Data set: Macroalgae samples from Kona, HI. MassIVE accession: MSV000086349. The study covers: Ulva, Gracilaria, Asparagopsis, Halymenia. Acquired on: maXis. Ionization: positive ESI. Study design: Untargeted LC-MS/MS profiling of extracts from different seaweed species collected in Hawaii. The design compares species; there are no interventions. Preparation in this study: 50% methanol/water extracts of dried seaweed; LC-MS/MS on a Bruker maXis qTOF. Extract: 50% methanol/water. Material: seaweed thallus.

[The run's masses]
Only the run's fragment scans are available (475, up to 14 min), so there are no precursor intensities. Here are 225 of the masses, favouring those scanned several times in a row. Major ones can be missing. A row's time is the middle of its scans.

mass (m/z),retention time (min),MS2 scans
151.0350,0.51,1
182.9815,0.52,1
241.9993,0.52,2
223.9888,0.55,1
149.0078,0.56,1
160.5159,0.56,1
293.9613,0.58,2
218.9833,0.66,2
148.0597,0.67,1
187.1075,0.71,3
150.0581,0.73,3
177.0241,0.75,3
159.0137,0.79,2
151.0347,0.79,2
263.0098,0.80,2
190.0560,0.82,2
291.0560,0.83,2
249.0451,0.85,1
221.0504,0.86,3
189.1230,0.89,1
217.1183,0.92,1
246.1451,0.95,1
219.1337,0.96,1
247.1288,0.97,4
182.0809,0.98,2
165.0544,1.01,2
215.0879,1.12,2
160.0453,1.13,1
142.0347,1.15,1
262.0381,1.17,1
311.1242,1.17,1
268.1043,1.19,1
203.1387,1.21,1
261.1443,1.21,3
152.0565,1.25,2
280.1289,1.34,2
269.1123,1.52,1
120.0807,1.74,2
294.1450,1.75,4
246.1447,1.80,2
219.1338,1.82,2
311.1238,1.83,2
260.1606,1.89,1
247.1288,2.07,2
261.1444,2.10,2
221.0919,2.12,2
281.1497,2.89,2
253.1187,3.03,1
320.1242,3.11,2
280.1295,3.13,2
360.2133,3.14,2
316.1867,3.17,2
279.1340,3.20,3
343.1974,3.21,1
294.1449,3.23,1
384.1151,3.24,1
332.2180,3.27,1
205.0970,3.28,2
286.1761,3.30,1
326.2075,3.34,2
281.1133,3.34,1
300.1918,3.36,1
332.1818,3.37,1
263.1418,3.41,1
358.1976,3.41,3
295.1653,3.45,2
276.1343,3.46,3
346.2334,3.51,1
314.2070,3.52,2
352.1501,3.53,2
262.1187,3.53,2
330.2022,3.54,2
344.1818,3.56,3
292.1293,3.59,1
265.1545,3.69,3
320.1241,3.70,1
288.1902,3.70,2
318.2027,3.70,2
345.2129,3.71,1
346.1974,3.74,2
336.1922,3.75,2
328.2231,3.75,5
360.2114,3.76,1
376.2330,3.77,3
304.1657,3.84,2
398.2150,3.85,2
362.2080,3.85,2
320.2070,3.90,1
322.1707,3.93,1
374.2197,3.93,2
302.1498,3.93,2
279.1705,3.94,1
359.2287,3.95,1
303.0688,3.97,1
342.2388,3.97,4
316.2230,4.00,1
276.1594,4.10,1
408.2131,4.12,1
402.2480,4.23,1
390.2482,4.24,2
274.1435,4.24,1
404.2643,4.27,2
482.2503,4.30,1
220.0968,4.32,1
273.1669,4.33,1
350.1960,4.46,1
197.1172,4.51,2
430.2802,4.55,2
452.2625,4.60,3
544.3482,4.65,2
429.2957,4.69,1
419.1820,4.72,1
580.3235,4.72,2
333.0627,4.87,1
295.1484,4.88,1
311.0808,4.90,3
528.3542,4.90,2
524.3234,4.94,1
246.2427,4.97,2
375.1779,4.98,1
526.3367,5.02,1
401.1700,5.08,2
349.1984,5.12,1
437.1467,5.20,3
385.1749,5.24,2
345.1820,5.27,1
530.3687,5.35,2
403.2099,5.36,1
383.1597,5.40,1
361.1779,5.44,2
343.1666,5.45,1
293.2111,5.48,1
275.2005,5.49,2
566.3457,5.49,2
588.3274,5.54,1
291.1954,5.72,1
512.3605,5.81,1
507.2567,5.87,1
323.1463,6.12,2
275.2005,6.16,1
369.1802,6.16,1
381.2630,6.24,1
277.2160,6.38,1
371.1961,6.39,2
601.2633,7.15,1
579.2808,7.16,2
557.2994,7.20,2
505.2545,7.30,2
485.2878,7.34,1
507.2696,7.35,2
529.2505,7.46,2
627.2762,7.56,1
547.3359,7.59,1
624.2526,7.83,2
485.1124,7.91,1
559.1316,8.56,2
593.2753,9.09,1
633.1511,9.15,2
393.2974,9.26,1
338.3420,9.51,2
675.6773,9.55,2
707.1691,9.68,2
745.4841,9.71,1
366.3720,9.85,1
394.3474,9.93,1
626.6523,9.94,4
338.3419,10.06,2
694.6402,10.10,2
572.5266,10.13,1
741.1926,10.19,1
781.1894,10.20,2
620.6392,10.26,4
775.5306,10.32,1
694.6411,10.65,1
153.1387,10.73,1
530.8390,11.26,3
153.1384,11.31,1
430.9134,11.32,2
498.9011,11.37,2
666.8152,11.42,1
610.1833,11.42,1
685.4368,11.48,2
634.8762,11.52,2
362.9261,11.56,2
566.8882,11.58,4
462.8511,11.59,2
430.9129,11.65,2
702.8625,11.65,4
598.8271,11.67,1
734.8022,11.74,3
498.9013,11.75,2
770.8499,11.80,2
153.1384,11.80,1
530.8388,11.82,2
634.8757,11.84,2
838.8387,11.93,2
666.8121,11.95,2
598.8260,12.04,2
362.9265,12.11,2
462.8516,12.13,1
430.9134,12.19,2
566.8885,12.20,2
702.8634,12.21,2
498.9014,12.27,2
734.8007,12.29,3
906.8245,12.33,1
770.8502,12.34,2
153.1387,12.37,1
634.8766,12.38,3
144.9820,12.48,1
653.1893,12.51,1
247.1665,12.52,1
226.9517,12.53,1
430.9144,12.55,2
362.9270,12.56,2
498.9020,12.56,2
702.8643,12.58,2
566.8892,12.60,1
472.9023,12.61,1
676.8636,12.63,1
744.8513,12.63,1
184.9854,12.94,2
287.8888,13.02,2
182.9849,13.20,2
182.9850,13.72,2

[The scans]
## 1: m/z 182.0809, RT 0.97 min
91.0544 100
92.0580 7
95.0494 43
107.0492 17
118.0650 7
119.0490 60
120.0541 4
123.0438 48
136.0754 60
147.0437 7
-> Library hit: Tyrosine; C9H11NO3; [M+H]+; C(c1ccc(O)cc1)C(N)C(=O)O. (Carboxylic acids and derivatives).
Peaks: 147.0437: C9H7O2+ (loss of H2O + NH3) | 136.0754: C8H10NO+ tyrosine immonium | 123.0438: C7H7O2+ (loss of C2H5NO) | 119.0490: C8H7O+ (loss of CH5NO2) | 118.0650: C8H8N+ (loss of CH2O2 + H2O) | 107.0492: C7H7O+ hydroxybenzyl | 95.0494: C6H7O+ (loss of C3H5NO2) | 91.0544: C7H7+ benzyl/tropylium

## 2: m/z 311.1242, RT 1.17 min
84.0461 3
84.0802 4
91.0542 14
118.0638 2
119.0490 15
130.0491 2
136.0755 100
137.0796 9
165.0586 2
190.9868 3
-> Tentatively tyrosylglutamic acid, NC(Cc1ccc(O)cc1)C(=O)NC(CCC(=O)O)C(=O)O or a related isomer (C14H18N2O6, [M+H]+). Likely class: Carboxylic acids and derivatives.
Peaks: 136.0755: C8H10NO+ | 119.0490: C8H7O+ | 91.0542: C7H7+

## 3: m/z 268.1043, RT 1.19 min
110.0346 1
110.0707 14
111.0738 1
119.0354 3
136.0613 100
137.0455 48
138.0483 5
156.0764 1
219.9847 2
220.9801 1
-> Best structure, with high confidence: Adenosine, Nc1ncnc2c1ncn2C1OC(CO)C(O)C1O (C10H13N5O4, [M+H]+). Likely class: Purine nucleosides.
Peaks: 137.0455: C5H5N4O+ | 136.0613: C5H6N5+ protonated adenine | 110.0707: C5H8N3+
Candidates for C10H13N5O4 [M+H]+, with the chance of each: Adenosine, Nc1ncnc2c1ncn2C1OC(CO)C(O)C1O (0.90) | not listed (0.10)

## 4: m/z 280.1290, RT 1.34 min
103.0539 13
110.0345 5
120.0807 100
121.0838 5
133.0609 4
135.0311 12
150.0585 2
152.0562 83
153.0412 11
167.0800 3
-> Tentatively Phe-Asn, NC(=O)CC(NC(=O)C(N)Cc1ccccc1)C(=O)O or a related isomer (C13H17N3O4, [M+H]+).
Peaks: 153.0412: C7H7NO3+• | 135.0311: C7H5NO2+• | 133.0609: C4H9N2O3+ | 120.0807: C8H10N+ | 110.0345: C4H4N3O+ | 103.0539: C8H7+

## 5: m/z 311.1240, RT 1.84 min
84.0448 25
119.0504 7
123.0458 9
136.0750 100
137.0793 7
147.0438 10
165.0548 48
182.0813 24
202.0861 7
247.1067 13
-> [M+H]+, C14H18N2O6, NC(CCC(=O)NC(Cc1ccc(O)cc1)C(=O)O)C(=O)O, Glutamyltyrosine [level 2] The isomer alpha-Glutamyl-Tyrosine (NC(CCC(=O)O)C(O)=NC(Cc1ccc(O)cc1)C(=O)O) fits about as well.
Peaks: 202.0861: C12H12NO2+ | 182.0813: C9H12NO3+ | 165.0548: C9H9O3+ | 147.0438: C9H7O2+ | 136.0750: C8H10NO+ | 84.0448: C4H6NO+

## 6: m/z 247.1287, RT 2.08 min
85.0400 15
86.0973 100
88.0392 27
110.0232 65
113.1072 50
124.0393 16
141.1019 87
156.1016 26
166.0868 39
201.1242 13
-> Tentatively aspartylleucine, CC(C)CC(NC(=O)C(N)CC(=O)O)C(=O)O or a related isomer (C10H18N2O5, [M+H]+).
Peaks: 201.1242: C9H17N2O3+ (loss of CH2O2) | 166.0868: C9H12NO2+ | 156.1016: C8H14NO2+ (loss of C2H5NO3) | 141.1019: C7H13N2O+ | 124.0393: C6H6NO2+ | 113.1072: C6H13N2+ | 110.0232: C5H4NO2+ | 88.0392: C3H6NO2+ | 86.0973: C5H12N+ | 85.0400: C3H5N2O+

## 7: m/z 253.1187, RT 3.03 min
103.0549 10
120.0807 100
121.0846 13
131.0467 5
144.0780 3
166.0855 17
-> Tentatively Ser-phe, NC(CO)C(=O)NC(Cc1ccccc1)C(=O)O or a related isomer (C12H16N2O4, [M+H]+). Likely class: Carboxylic acids and derivatives.
Peaks: 166.0855: C9H12NO2+ (loss of C3H5NO2) | 120.0807: C8H10N+ | 103.0549: C8H7+

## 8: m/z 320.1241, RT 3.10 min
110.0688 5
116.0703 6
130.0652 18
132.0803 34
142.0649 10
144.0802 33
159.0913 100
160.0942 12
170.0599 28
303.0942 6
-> Tentatively Tryptophyl-Aspartate, NC(Cc1c[nH]c2ccccc12)C(=O)NC(CC(=O)O)C(=O)O or a related isomer (C15H17N3O5, [M+H]+). Likely class: Carboxylic acids and derivatives.
Peaks: 170.0599: C11H8NO+ | 159.0913: C10H11N2+ | 144.0802: C10H10N+ | 142.0649: C10H8N+ | 132.0803: C9H10N+ | 130.0652: C9H8N+ | 116.0703: C5H10NO2+

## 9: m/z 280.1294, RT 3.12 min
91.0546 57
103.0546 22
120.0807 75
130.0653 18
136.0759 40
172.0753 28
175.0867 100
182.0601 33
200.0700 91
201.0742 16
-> C13H17N3O4, [M+H]+: asparaginyl-phenylalanine or an isomer (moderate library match). NC(=O)CC(N)C(=O)NC(Cc1ccccc1)C(=O)O.
Peaks: 200.0700: C12H10NO2+ | 182.0601: C12H8NO+ | 175.0867: C10H11N2O+ | 172.0753: C11H10NO+ | 130.0653: C9H8N+ | 120.0807: C8H10N+ | 103.0546: C8H7+ | 91.0546: C7H7+

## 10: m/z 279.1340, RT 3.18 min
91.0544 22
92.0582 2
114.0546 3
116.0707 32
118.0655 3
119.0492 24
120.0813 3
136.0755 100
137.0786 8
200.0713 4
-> Formula C14H18N2O4, ion [M+H]+. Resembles tyrosyl-proline (NC(Cc1ccc(O)cc1)C(=O)N1CCCC1C(=O)O) but not peak for peak; possibly an isomer. (Carboxylic acids and derivatives).
Peaks: 136.0755: C8H10NO+ | 119.0492: C8H7O+ | 118.0655: C8H8N+ | 116.0707: C5H10NO2+ | 114.0546: C5H8NO2+ | 91.0544: C7H7+

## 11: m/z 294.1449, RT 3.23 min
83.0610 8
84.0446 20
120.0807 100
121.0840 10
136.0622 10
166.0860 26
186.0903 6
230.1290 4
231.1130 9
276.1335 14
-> Likely Gln-Phe, NC(=O)CCC(N)C(=O)NC(Cc1ccccc1)C(=O)O or a close isomer (C14H19N3O4, [M+H]+). Likely class: Carboxylic acids and derivatives.
Peaks: 276.1335: C14H18N3O3+ (loss of H2O) | 231.1130: C13H15N2O2+ (loss of CH5NO2) | 230.1290: C13H16N3O+ (loss of CH2O2 + H2O) | 166.0860: C9H12NO2+ | 136.0622: C7H8N2O+• | 120.0807: C8H10N+ | 84.0446: C4H6NO+ | 83.0610: C4H7N2+

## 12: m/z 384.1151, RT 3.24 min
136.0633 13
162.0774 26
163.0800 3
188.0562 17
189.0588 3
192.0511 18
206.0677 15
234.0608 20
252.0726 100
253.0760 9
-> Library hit: S-N6-succinyladenosine; C14H17N5O8; [M+H]+; n1cnc(NC(CC(=O)O)C(=O)O)c2ncn(C3OC(CO)C(O)C3O)c12.
Peaks: 252.0726: C9H10N5O4+ | 234.0608: C8H12NO7+ | 206.0677: C8H8N5O2+ | 162.0774: C7H8N5+ | 136.0633: C7H8N2O+•

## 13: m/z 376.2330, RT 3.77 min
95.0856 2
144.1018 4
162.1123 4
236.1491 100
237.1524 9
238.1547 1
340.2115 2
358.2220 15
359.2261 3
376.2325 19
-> Tentatively the lipid LDGTS 8:1;O (C18H33NO7, [M+H]+).
Peaks: 376.2325: C18H34NO7+ precursor | 358.2220: C18H32NO6+ (loss of H2O) | 236.1491: C10H22NO5+ | 162.1123: C7H16NO3+ | 144.1018: C7H14NO2+

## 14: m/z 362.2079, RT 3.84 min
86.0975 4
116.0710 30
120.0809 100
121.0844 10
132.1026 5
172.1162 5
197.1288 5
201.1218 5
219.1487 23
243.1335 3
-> Tentatively Phe-Val-Pro, CC(C)C(NC(=O)C(N)Cc1ccccc1)C(=O)N1CCCC1C(=O)O or a related isomer (C19H27N3O4, [M+H]+). Likely class: Carboxylic acids and derivatives.
Peaks: 219.1487: C13H19N2O+ | 197.1288: C10H17N2O2+ | 132.1026: C6H14NO2+ | 120.0809: C8H10N+ | 116.0710: C5H10NO2+

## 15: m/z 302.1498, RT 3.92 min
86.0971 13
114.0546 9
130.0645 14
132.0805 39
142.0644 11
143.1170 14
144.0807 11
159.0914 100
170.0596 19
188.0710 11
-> Likely trp-pro, NC(Cc1c[nH]c2ccccc12)C(=O)N1CCCC1C(=O)O or a close isomer (C16H19N3O3, [M+H]+). Likely class: Carboxylic acids and derivatives.
Peaks: 188.0710: C11H10NO2+ | 170.0596: C11H8NO+ | 159.0914: C10H11N2+ | 144.0807: C10H10N+ | 143.1170: C7H15N2O+ | 142.0644: C10H8N+ | 132.0805: C9H10N+ | 130.0645: C9H8N+ | 114.0546: C5H8NO2+ | 86.0971: C5H12N+

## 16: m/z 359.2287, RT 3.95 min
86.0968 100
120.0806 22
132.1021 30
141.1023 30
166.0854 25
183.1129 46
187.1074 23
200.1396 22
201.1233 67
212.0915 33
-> Tentatively Asn-Ile-Leu, CCC(C)C(NC(=O)C(N)CC(N)=O)C(=O)NC(CC(C)C)C(=O)O or a related isomer (C16H30N4O5, [M+H]+). Likely class: Polypeptides.
Peaks: 212.0915: C10H14NO4+ | 201.1233: C9H17N2O3+ | 200.1396: C9H18N3O2+ | 187.1074: C8H15N2O3+ | 183.1129: C9H15N2O2+ | 166.0854: C9H12NO2+ | 141.1023: C7H13N2O+ | 132.1021: C6H14NO2+ | 120.0806: C8H10N+ | 86.0968: C5H12N+

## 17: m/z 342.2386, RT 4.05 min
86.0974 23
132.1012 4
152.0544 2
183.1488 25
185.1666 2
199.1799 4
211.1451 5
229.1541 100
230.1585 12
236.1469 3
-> diprotin A, CCC(C)C(N)C(=O)N1CCCC1C(=O)NC(C(=O)O)C(C)CC or a close isomer (C17H31N3O4, [M+H]+). Likely class: Carboxylic acids and derivatives.
Peaks: 229.1541: C11H21N2O3+ | 199.1799: C11H23N2O+ | 183.1488: C10H19N2O+ | 86.0974: C5H12N+
Candidates for C17H31N3O4 [M+H]+, with the chance of each: diprotin A, CCC(C)C(N)C(=O)N1CCCC1C(=O)NC(C(=O)O)C(C)CC (0.20) | Leu-Pro-Ile, CCC(C)C(NC(=O)C1CCCN1C(=O)C(N)CC(C)C)C(=O)O (0.07) | Ile-Pro-Leu, CCC(C)C(N)C(=O)N1CCCC1C(=O)NC(CC(C)C)C(=O)O (0.06) | Leu-Pro-Leu, CC(C)CC(N)C(=O)N1CCCC1C(=O)NC(CC(C)C)C(=O)O (0.05) | not listed (0.62)

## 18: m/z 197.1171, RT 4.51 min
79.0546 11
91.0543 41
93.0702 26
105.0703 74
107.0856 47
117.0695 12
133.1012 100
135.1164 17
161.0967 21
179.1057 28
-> C11H16O3, seen as [M+H]+. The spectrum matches Loliolide, CC1(C)CC(O)CC2(C)OC(=O)C=C12 (MSI level 2). Isomers are not excluded. Compound class: Organoheterocyclic compounds / Benzofurans.
Peaks: 179.1057: C11H15O2+ (loss of H2O) | 161.0967: C11H13O+ (loss of 2 H2O) | 135.1164: C10H15+ (loss of CH2O3) | 133.1012: C10H13+ (loss of CH2O2 + H2O) | 117.0695: C9H9+ | 107.0856: C8H11+ (loss of C3H6O3) | 105.0703: C8H9+ (loss of C3H8O3) | 93.0702: C7H9+ | 91.0543: C7H7+ | 79.0546: C6H7+

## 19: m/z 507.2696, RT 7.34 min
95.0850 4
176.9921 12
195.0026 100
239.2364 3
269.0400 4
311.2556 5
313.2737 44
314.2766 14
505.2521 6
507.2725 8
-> Likely the lipid LPG 16:0 (C22H45O9P, [M+Na]+).
Peaks: 507.2725: C22H45NaO9P+ precursor | 313.2737: C19H37O3+ | 311.2556: C17H36NaO3+ | 195.0026: C3H9NaO6P+ | 176.9921: C3H7NaO5P+

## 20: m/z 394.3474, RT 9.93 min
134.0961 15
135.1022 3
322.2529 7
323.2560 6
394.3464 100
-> [M+H]+ of C28H43N, probably DODPA, CC(C)(C)CC(C)(C)c1ccc(Nc2ccc(C(C)(C)CC(C)(C)C)cc2)cc1. Likely class: Benzene and substituted derivatives.
Peaks: 394.3464: C28H44N+ precursor | 322.2529: C23H32N+ (loss of C5H12) | 134.0961: C9H12N+
Candidates for C28H43N [M+H]+, with the chance of each: DODPA, CC(C)(C)CC(C)(C)c1ccc(Nc2ccc(C(C)(C)CC(C)(C)C)cc2)cc1 (0.71) | CCCCCC(C)(C)c1ccc(Nc2ccc(C(C)(C)CCCCC)cc2)cc1 (0.12) | CCC(C)(C)C(C)(C)c1ccc(Nc2ccc(C(C)(C)C(C)(C)CC)cc2)cc1 (0.04) | not listed (0.13)

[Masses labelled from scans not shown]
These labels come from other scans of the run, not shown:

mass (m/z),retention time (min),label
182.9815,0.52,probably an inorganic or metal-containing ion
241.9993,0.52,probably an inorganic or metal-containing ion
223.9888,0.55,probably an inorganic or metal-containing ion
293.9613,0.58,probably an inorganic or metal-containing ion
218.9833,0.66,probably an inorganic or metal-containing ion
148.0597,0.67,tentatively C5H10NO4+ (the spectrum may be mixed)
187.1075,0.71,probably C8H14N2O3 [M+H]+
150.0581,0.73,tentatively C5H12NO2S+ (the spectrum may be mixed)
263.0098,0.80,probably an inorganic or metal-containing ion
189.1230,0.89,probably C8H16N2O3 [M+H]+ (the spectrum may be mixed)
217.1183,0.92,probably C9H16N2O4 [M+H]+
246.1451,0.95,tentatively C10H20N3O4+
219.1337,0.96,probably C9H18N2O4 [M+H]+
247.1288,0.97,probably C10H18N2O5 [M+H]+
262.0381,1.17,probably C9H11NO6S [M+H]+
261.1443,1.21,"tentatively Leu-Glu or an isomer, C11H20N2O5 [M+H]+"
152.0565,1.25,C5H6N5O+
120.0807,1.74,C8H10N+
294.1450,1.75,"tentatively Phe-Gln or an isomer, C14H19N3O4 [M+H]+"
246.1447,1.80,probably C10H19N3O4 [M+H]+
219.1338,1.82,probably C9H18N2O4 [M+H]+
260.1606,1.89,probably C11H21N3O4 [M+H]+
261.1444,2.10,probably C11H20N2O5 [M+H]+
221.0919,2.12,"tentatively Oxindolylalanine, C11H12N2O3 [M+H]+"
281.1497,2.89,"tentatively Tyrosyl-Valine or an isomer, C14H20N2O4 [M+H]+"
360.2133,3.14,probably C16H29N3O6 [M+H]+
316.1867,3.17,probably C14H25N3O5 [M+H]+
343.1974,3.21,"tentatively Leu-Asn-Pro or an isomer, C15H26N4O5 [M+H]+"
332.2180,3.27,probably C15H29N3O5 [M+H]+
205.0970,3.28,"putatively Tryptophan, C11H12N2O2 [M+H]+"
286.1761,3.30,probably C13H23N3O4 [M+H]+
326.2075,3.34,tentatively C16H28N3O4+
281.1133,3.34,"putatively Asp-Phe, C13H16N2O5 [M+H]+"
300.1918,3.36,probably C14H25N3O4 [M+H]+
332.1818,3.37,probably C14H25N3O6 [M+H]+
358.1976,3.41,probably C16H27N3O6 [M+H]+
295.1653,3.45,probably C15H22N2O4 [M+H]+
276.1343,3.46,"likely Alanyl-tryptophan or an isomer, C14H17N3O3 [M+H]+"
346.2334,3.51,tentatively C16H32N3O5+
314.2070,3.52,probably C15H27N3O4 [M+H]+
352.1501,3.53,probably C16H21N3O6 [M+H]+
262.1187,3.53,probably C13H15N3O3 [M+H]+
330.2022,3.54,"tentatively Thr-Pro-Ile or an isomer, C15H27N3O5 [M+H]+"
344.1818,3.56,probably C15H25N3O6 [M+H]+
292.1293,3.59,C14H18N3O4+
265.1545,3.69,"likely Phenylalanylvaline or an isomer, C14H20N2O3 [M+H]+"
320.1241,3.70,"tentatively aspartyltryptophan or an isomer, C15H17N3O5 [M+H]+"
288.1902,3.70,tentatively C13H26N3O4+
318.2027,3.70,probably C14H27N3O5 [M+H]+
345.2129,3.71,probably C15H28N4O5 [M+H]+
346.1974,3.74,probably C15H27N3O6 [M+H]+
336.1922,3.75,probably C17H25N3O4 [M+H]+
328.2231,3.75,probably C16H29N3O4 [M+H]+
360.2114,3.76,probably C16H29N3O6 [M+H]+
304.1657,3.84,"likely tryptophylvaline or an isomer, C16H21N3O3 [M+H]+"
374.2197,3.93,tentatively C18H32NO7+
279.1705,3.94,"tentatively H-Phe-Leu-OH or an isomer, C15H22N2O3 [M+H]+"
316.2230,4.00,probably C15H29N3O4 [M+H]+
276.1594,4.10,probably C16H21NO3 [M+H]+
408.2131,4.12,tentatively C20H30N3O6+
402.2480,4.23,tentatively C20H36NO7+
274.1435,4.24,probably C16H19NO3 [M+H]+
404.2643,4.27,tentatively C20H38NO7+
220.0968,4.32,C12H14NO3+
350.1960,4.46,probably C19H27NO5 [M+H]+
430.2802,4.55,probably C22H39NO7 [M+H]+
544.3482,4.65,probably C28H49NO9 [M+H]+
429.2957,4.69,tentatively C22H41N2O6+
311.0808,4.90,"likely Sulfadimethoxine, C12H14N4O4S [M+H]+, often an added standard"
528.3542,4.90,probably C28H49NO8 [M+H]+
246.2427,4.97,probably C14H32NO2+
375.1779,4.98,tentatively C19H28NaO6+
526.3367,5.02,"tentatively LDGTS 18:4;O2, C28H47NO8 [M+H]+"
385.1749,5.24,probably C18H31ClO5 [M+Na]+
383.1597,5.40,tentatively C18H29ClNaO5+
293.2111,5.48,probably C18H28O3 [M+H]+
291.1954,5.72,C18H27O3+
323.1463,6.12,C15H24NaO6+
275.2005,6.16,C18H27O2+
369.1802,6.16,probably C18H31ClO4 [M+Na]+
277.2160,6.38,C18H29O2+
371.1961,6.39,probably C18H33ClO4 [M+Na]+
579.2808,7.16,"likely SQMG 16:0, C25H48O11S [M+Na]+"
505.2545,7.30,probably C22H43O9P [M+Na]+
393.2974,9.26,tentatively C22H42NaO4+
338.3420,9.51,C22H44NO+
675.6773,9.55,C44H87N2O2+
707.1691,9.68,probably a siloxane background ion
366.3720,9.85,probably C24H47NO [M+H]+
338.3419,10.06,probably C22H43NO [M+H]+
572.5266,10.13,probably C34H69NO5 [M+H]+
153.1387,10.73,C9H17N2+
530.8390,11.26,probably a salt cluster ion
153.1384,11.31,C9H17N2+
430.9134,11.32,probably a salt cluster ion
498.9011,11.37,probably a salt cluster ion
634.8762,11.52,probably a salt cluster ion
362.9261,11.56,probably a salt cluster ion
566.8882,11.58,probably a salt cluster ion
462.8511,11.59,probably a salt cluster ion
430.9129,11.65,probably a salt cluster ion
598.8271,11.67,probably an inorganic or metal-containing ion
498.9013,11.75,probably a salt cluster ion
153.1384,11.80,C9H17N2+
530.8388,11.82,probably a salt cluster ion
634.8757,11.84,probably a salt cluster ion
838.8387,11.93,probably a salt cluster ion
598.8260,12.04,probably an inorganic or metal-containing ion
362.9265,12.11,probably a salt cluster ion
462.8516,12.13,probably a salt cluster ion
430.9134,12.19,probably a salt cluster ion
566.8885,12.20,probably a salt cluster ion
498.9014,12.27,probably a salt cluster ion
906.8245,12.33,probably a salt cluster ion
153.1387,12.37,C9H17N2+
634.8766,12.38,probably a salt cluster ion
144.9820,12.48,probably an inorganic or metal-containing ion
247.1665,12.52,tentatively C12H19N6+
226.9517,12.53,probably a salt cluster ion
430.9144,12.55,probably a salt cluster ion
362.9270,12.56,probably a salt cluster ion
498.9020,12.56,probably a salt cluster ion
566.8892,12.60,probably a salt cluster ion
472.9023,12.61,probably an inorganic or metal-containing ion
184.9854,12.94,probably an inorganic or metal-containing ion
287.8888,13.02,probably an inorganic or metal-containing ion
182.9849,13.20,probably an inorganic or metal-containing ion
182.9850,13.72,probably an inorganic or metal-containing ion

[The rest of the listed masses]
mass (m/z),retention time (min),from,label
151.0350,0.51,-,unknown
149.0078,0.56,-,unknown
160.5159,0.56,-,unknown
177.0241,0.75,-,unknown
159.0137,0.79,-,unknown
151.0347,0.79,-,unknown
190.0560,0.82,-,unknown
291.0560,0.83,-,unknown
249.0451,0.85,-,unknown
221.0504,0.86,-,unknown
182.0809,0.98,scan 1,"putatively Tyrosine, C9H11NO3 [M+H]+"
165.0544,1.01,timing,probably [M+H-NH3]+ of the molecule that gives 182.0809 (putatively Tyrosine)
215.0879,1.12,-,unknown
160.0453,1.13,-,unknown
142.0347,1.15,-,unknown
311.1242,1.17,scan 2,"tentatively tyrosylglutamic acid or an isomer, C14H18N2O6 [M+H]+"
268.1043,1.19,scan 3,"Adenosine, C10H13N5O4 [M+H]+"
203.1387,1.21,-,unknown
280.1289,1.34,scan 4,"tentatively Phe-Asn or an isomer, C13H17N3O4 [M+H]+"
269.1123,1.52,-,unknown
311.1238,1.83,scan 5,"putatively Glutamyltyrosine or an isomer, C14H18N2O6 [M+H]+"
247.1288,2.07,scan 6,"tentatively aspartylleucine or an isomer, C10H18N2O5 [M+H]+"
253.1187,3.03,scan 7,"tentatively Ser-phe or an isomer, C12H16N2O4 [M+H]+"
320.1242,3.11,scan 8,"tentatively Tryptophyl-Aspartate or an isomer, C15H17N3O5 [M+H]+"
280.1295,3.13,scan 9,"tentatively asparaginyl-phenylalanine or an isomer, C13H17N3O4 [M+H]+"
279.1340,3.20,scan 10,"tentatively tyrosyl-proline or an isomer, C14H18N2O4 [M+H]+"
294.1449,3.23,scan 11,"likely Gln-Phe or an isomer, C14H19N3O4 [M+H]+"
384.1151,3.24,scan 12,"putatively S-N6-succinyladenosine, C14H17N5O8 [M+H]+"
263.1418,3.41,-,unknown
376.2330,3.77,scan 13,"tentatively LDGTS 8:1;O, C18H33NO7 [M+H]+"
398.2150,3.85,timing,probably [M+Na]+ of the molecule that gives 376.2330 (tentatively LDGTS 8:1;O)
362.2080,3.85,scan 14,"tentatively Phe-Val-Pro or an isomer, C19H27N3O4 [M+H]+"
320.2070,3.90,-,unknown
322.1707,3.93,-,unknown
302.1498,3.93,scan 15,"likely trp-pro or an isomer, C16H19N3O3 [M+H]+"
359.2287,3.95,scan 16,"tentatively Asn-Ile-Leu or an isomer, C16H30N4O5 [M+H]+"
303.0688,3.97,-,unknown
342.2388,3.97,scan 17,"diprotin A or an isomer, C17H31N3O4 [M+H]+"
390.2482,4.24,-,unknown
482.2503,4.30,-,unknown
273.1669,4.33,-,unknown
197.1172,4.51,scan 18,"putatively Loliolide, C11H16O3 [M+H]+"
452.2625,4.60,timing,probably [M+Na]+ of the molecule that gives 430.2802 (C22H39NO7)
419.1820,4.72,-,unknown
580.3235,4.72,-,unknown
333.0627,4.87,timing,"probably [M+Na]+ of the molecule that gives 311.0808 (likely Sulfadimethoxine), often an added standard"
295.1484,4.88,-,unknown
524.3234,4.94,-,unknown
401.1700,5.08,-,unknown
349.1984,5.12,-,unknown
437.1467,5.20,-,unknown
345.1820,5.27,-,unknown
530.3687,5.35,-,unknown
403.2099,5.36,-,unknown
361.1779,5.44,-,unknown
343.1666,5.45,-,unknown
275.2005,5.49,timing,probably [M+H-H2O]+ of the molecule that gives 293.2111 (C18H28O3)
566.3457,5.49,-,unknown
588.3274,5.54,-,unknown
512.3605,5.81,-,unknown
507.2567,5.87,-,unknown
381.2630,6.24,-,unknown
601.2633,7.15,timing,probably [M+2Na-H]+ of the molecule that gives 579.2808 (likely SQMG 16:0)
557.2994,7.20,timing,probably [M+H]+ of the molecule that gives 579.2808 (likely SQMG 16:0)
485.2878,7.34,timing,probably [M+H]+ of the molecule that gives 507.2696 (likely LPG 16:0)
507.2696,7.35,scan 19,"likely LPG 16:0, C22H45O9P [M+Na]+"
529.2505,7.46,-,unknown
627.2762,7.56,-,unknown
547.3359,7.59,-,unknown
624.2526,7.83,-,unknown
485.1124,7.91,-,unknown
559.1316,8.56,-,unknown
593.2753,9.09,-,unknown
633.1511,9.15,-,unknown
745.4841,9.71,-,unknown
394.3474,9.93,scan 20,"likely DODPA, C28H43N [M+H]+, usually a lab contaminant"
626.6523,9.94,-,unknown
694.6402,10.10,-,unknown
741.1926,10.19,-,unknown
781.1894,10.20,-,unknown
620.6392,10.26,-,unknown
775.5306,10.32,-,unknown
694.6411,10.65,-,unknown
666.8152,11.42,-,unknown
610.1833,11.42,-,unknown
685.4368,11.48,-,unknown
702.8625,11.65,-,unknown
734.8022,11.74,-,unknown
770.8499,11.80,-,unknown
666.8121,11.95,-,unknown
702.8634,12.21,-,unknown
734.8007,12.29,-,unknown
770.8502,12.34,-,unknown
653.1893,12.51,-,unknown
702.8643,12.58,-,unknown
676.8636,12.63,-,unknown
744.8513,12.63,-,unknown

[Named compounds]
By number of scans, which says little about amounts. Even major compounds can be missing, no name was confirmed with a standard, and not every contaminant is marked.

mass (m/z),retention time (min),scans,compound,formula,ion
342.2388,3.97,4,diprotin A or an isomer,C17H31N3O4,[M+H]+
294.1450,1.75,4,tentatively Phe-Gln or an isomer,C14H19N3O4,[M+H]+
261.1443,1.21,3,tentatively Leu-Glu or an isomer,C11H20N2O5,[M+H]+
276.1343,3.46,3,likely Alanyl-tryptophan or an isomer,C14H17N3O3,[M+H]+
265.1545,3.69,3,likely Phenylalanylvaline or an isomer,C14H20N2O3,[M+H]+
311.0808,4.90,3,"likely Sulfadimethoxine, often an added standard",C12H14N4O4S,[M+H]+
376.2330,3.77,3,tentatively LDGTS 8:1;O,C18H33NO7,[M+H]+
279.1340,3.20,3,tentatively tyrosyl-proline or an isomer,C14H18N2O4,[M+H]+
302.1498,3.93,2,likely trp-pro or an isomer,C16H19N3O3,[M+H]+
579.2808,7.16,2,likely SQMG 16:0,C25H48O11S,[M+Na]+
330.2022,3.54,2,tentatively Thr-Pro-Ile or an isomer,C15H27N3O5,[M+H]+
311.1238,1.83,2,putatively Glutamyltyrosine or an isomer,C14H18N2O6,[M+H]+
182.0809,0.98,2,putatively Tyrosine,C9H11NO3,[M+H]+
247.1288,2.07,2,tentatively aspartylleucine or an isomer,C10H18N2O5,[M+H]+
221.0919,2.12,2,tentatively Oxindolylalanine,C11H12N2O3,[M+H]+
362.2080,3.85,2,tentatively Phe-Val-Pro or an isomer,C19H27N3O4,[M+H]+
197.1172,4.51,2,putatively Loliolide,C11H16O3,[M+H]+
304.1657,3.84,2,likely tryptophylvaline or an isomer,C16H21N3O3,[M+H]+
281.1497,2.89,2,tentatively Tyrosyl-Valine or an isomer,C14H20N2O4,[M+H]+
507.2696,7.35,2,likely LPG 16:0,C22H45O9P,[M+Na]+
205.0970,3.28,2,putatively Tryptophan,C11H12N2O2,[M+H]+
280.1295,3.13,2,tentatively asparaginyl-phenylalanine or an isomer,C13H17N3O4,[M+H]+
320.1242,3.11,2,tentatively Tryptophyl-Aspartate or an isomer,C15H17N3O5,[M+H]+
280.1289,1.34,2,tentatively Phe-Asn or an isomer,C13H17N3O4,[M+H]+
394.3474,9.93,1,"likely DODPA, usually a lab contaminant",C28H43N,[M+H]+
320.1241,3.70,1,tentatively aspartyltryptophan or an isomer,C15H17N3O5,[M+H]+
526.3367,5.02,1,tentatively LDGTS 18:4;O2,C28H47NO8,[M+H]+
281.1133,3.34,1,putatively Asp-Phe,C13H16N2O5,[M+H]+
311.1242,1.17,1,tentatively tyrosylglutamic acid or an isomer,C14H18N2O6,[M+H]+
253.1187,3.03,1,tentatively Ser-phe or an isomer,C12H16N2O4,[M+H]+
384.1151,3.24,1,putatively S-N6-succinyladenosine,C14H17N5O8,[M+H]+
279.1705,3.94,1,tentatively H-Phe-Leu-OH or an isomer,C15H22N2O3,[M+H]+
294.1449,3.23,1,likely Gln-Phe or an isomer,C14H19N3O4,[M+H]+
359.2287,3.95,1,tentatively Asn-Ile-Leu or an isomer,C16H30N4O5,[M+H]+
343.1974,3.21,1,tentatively Leu-Asn-Pro or an isomer,C15H26N4O5,[M+H]+
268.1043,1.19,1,Adenosine,C10H13N5O4,[M+H]+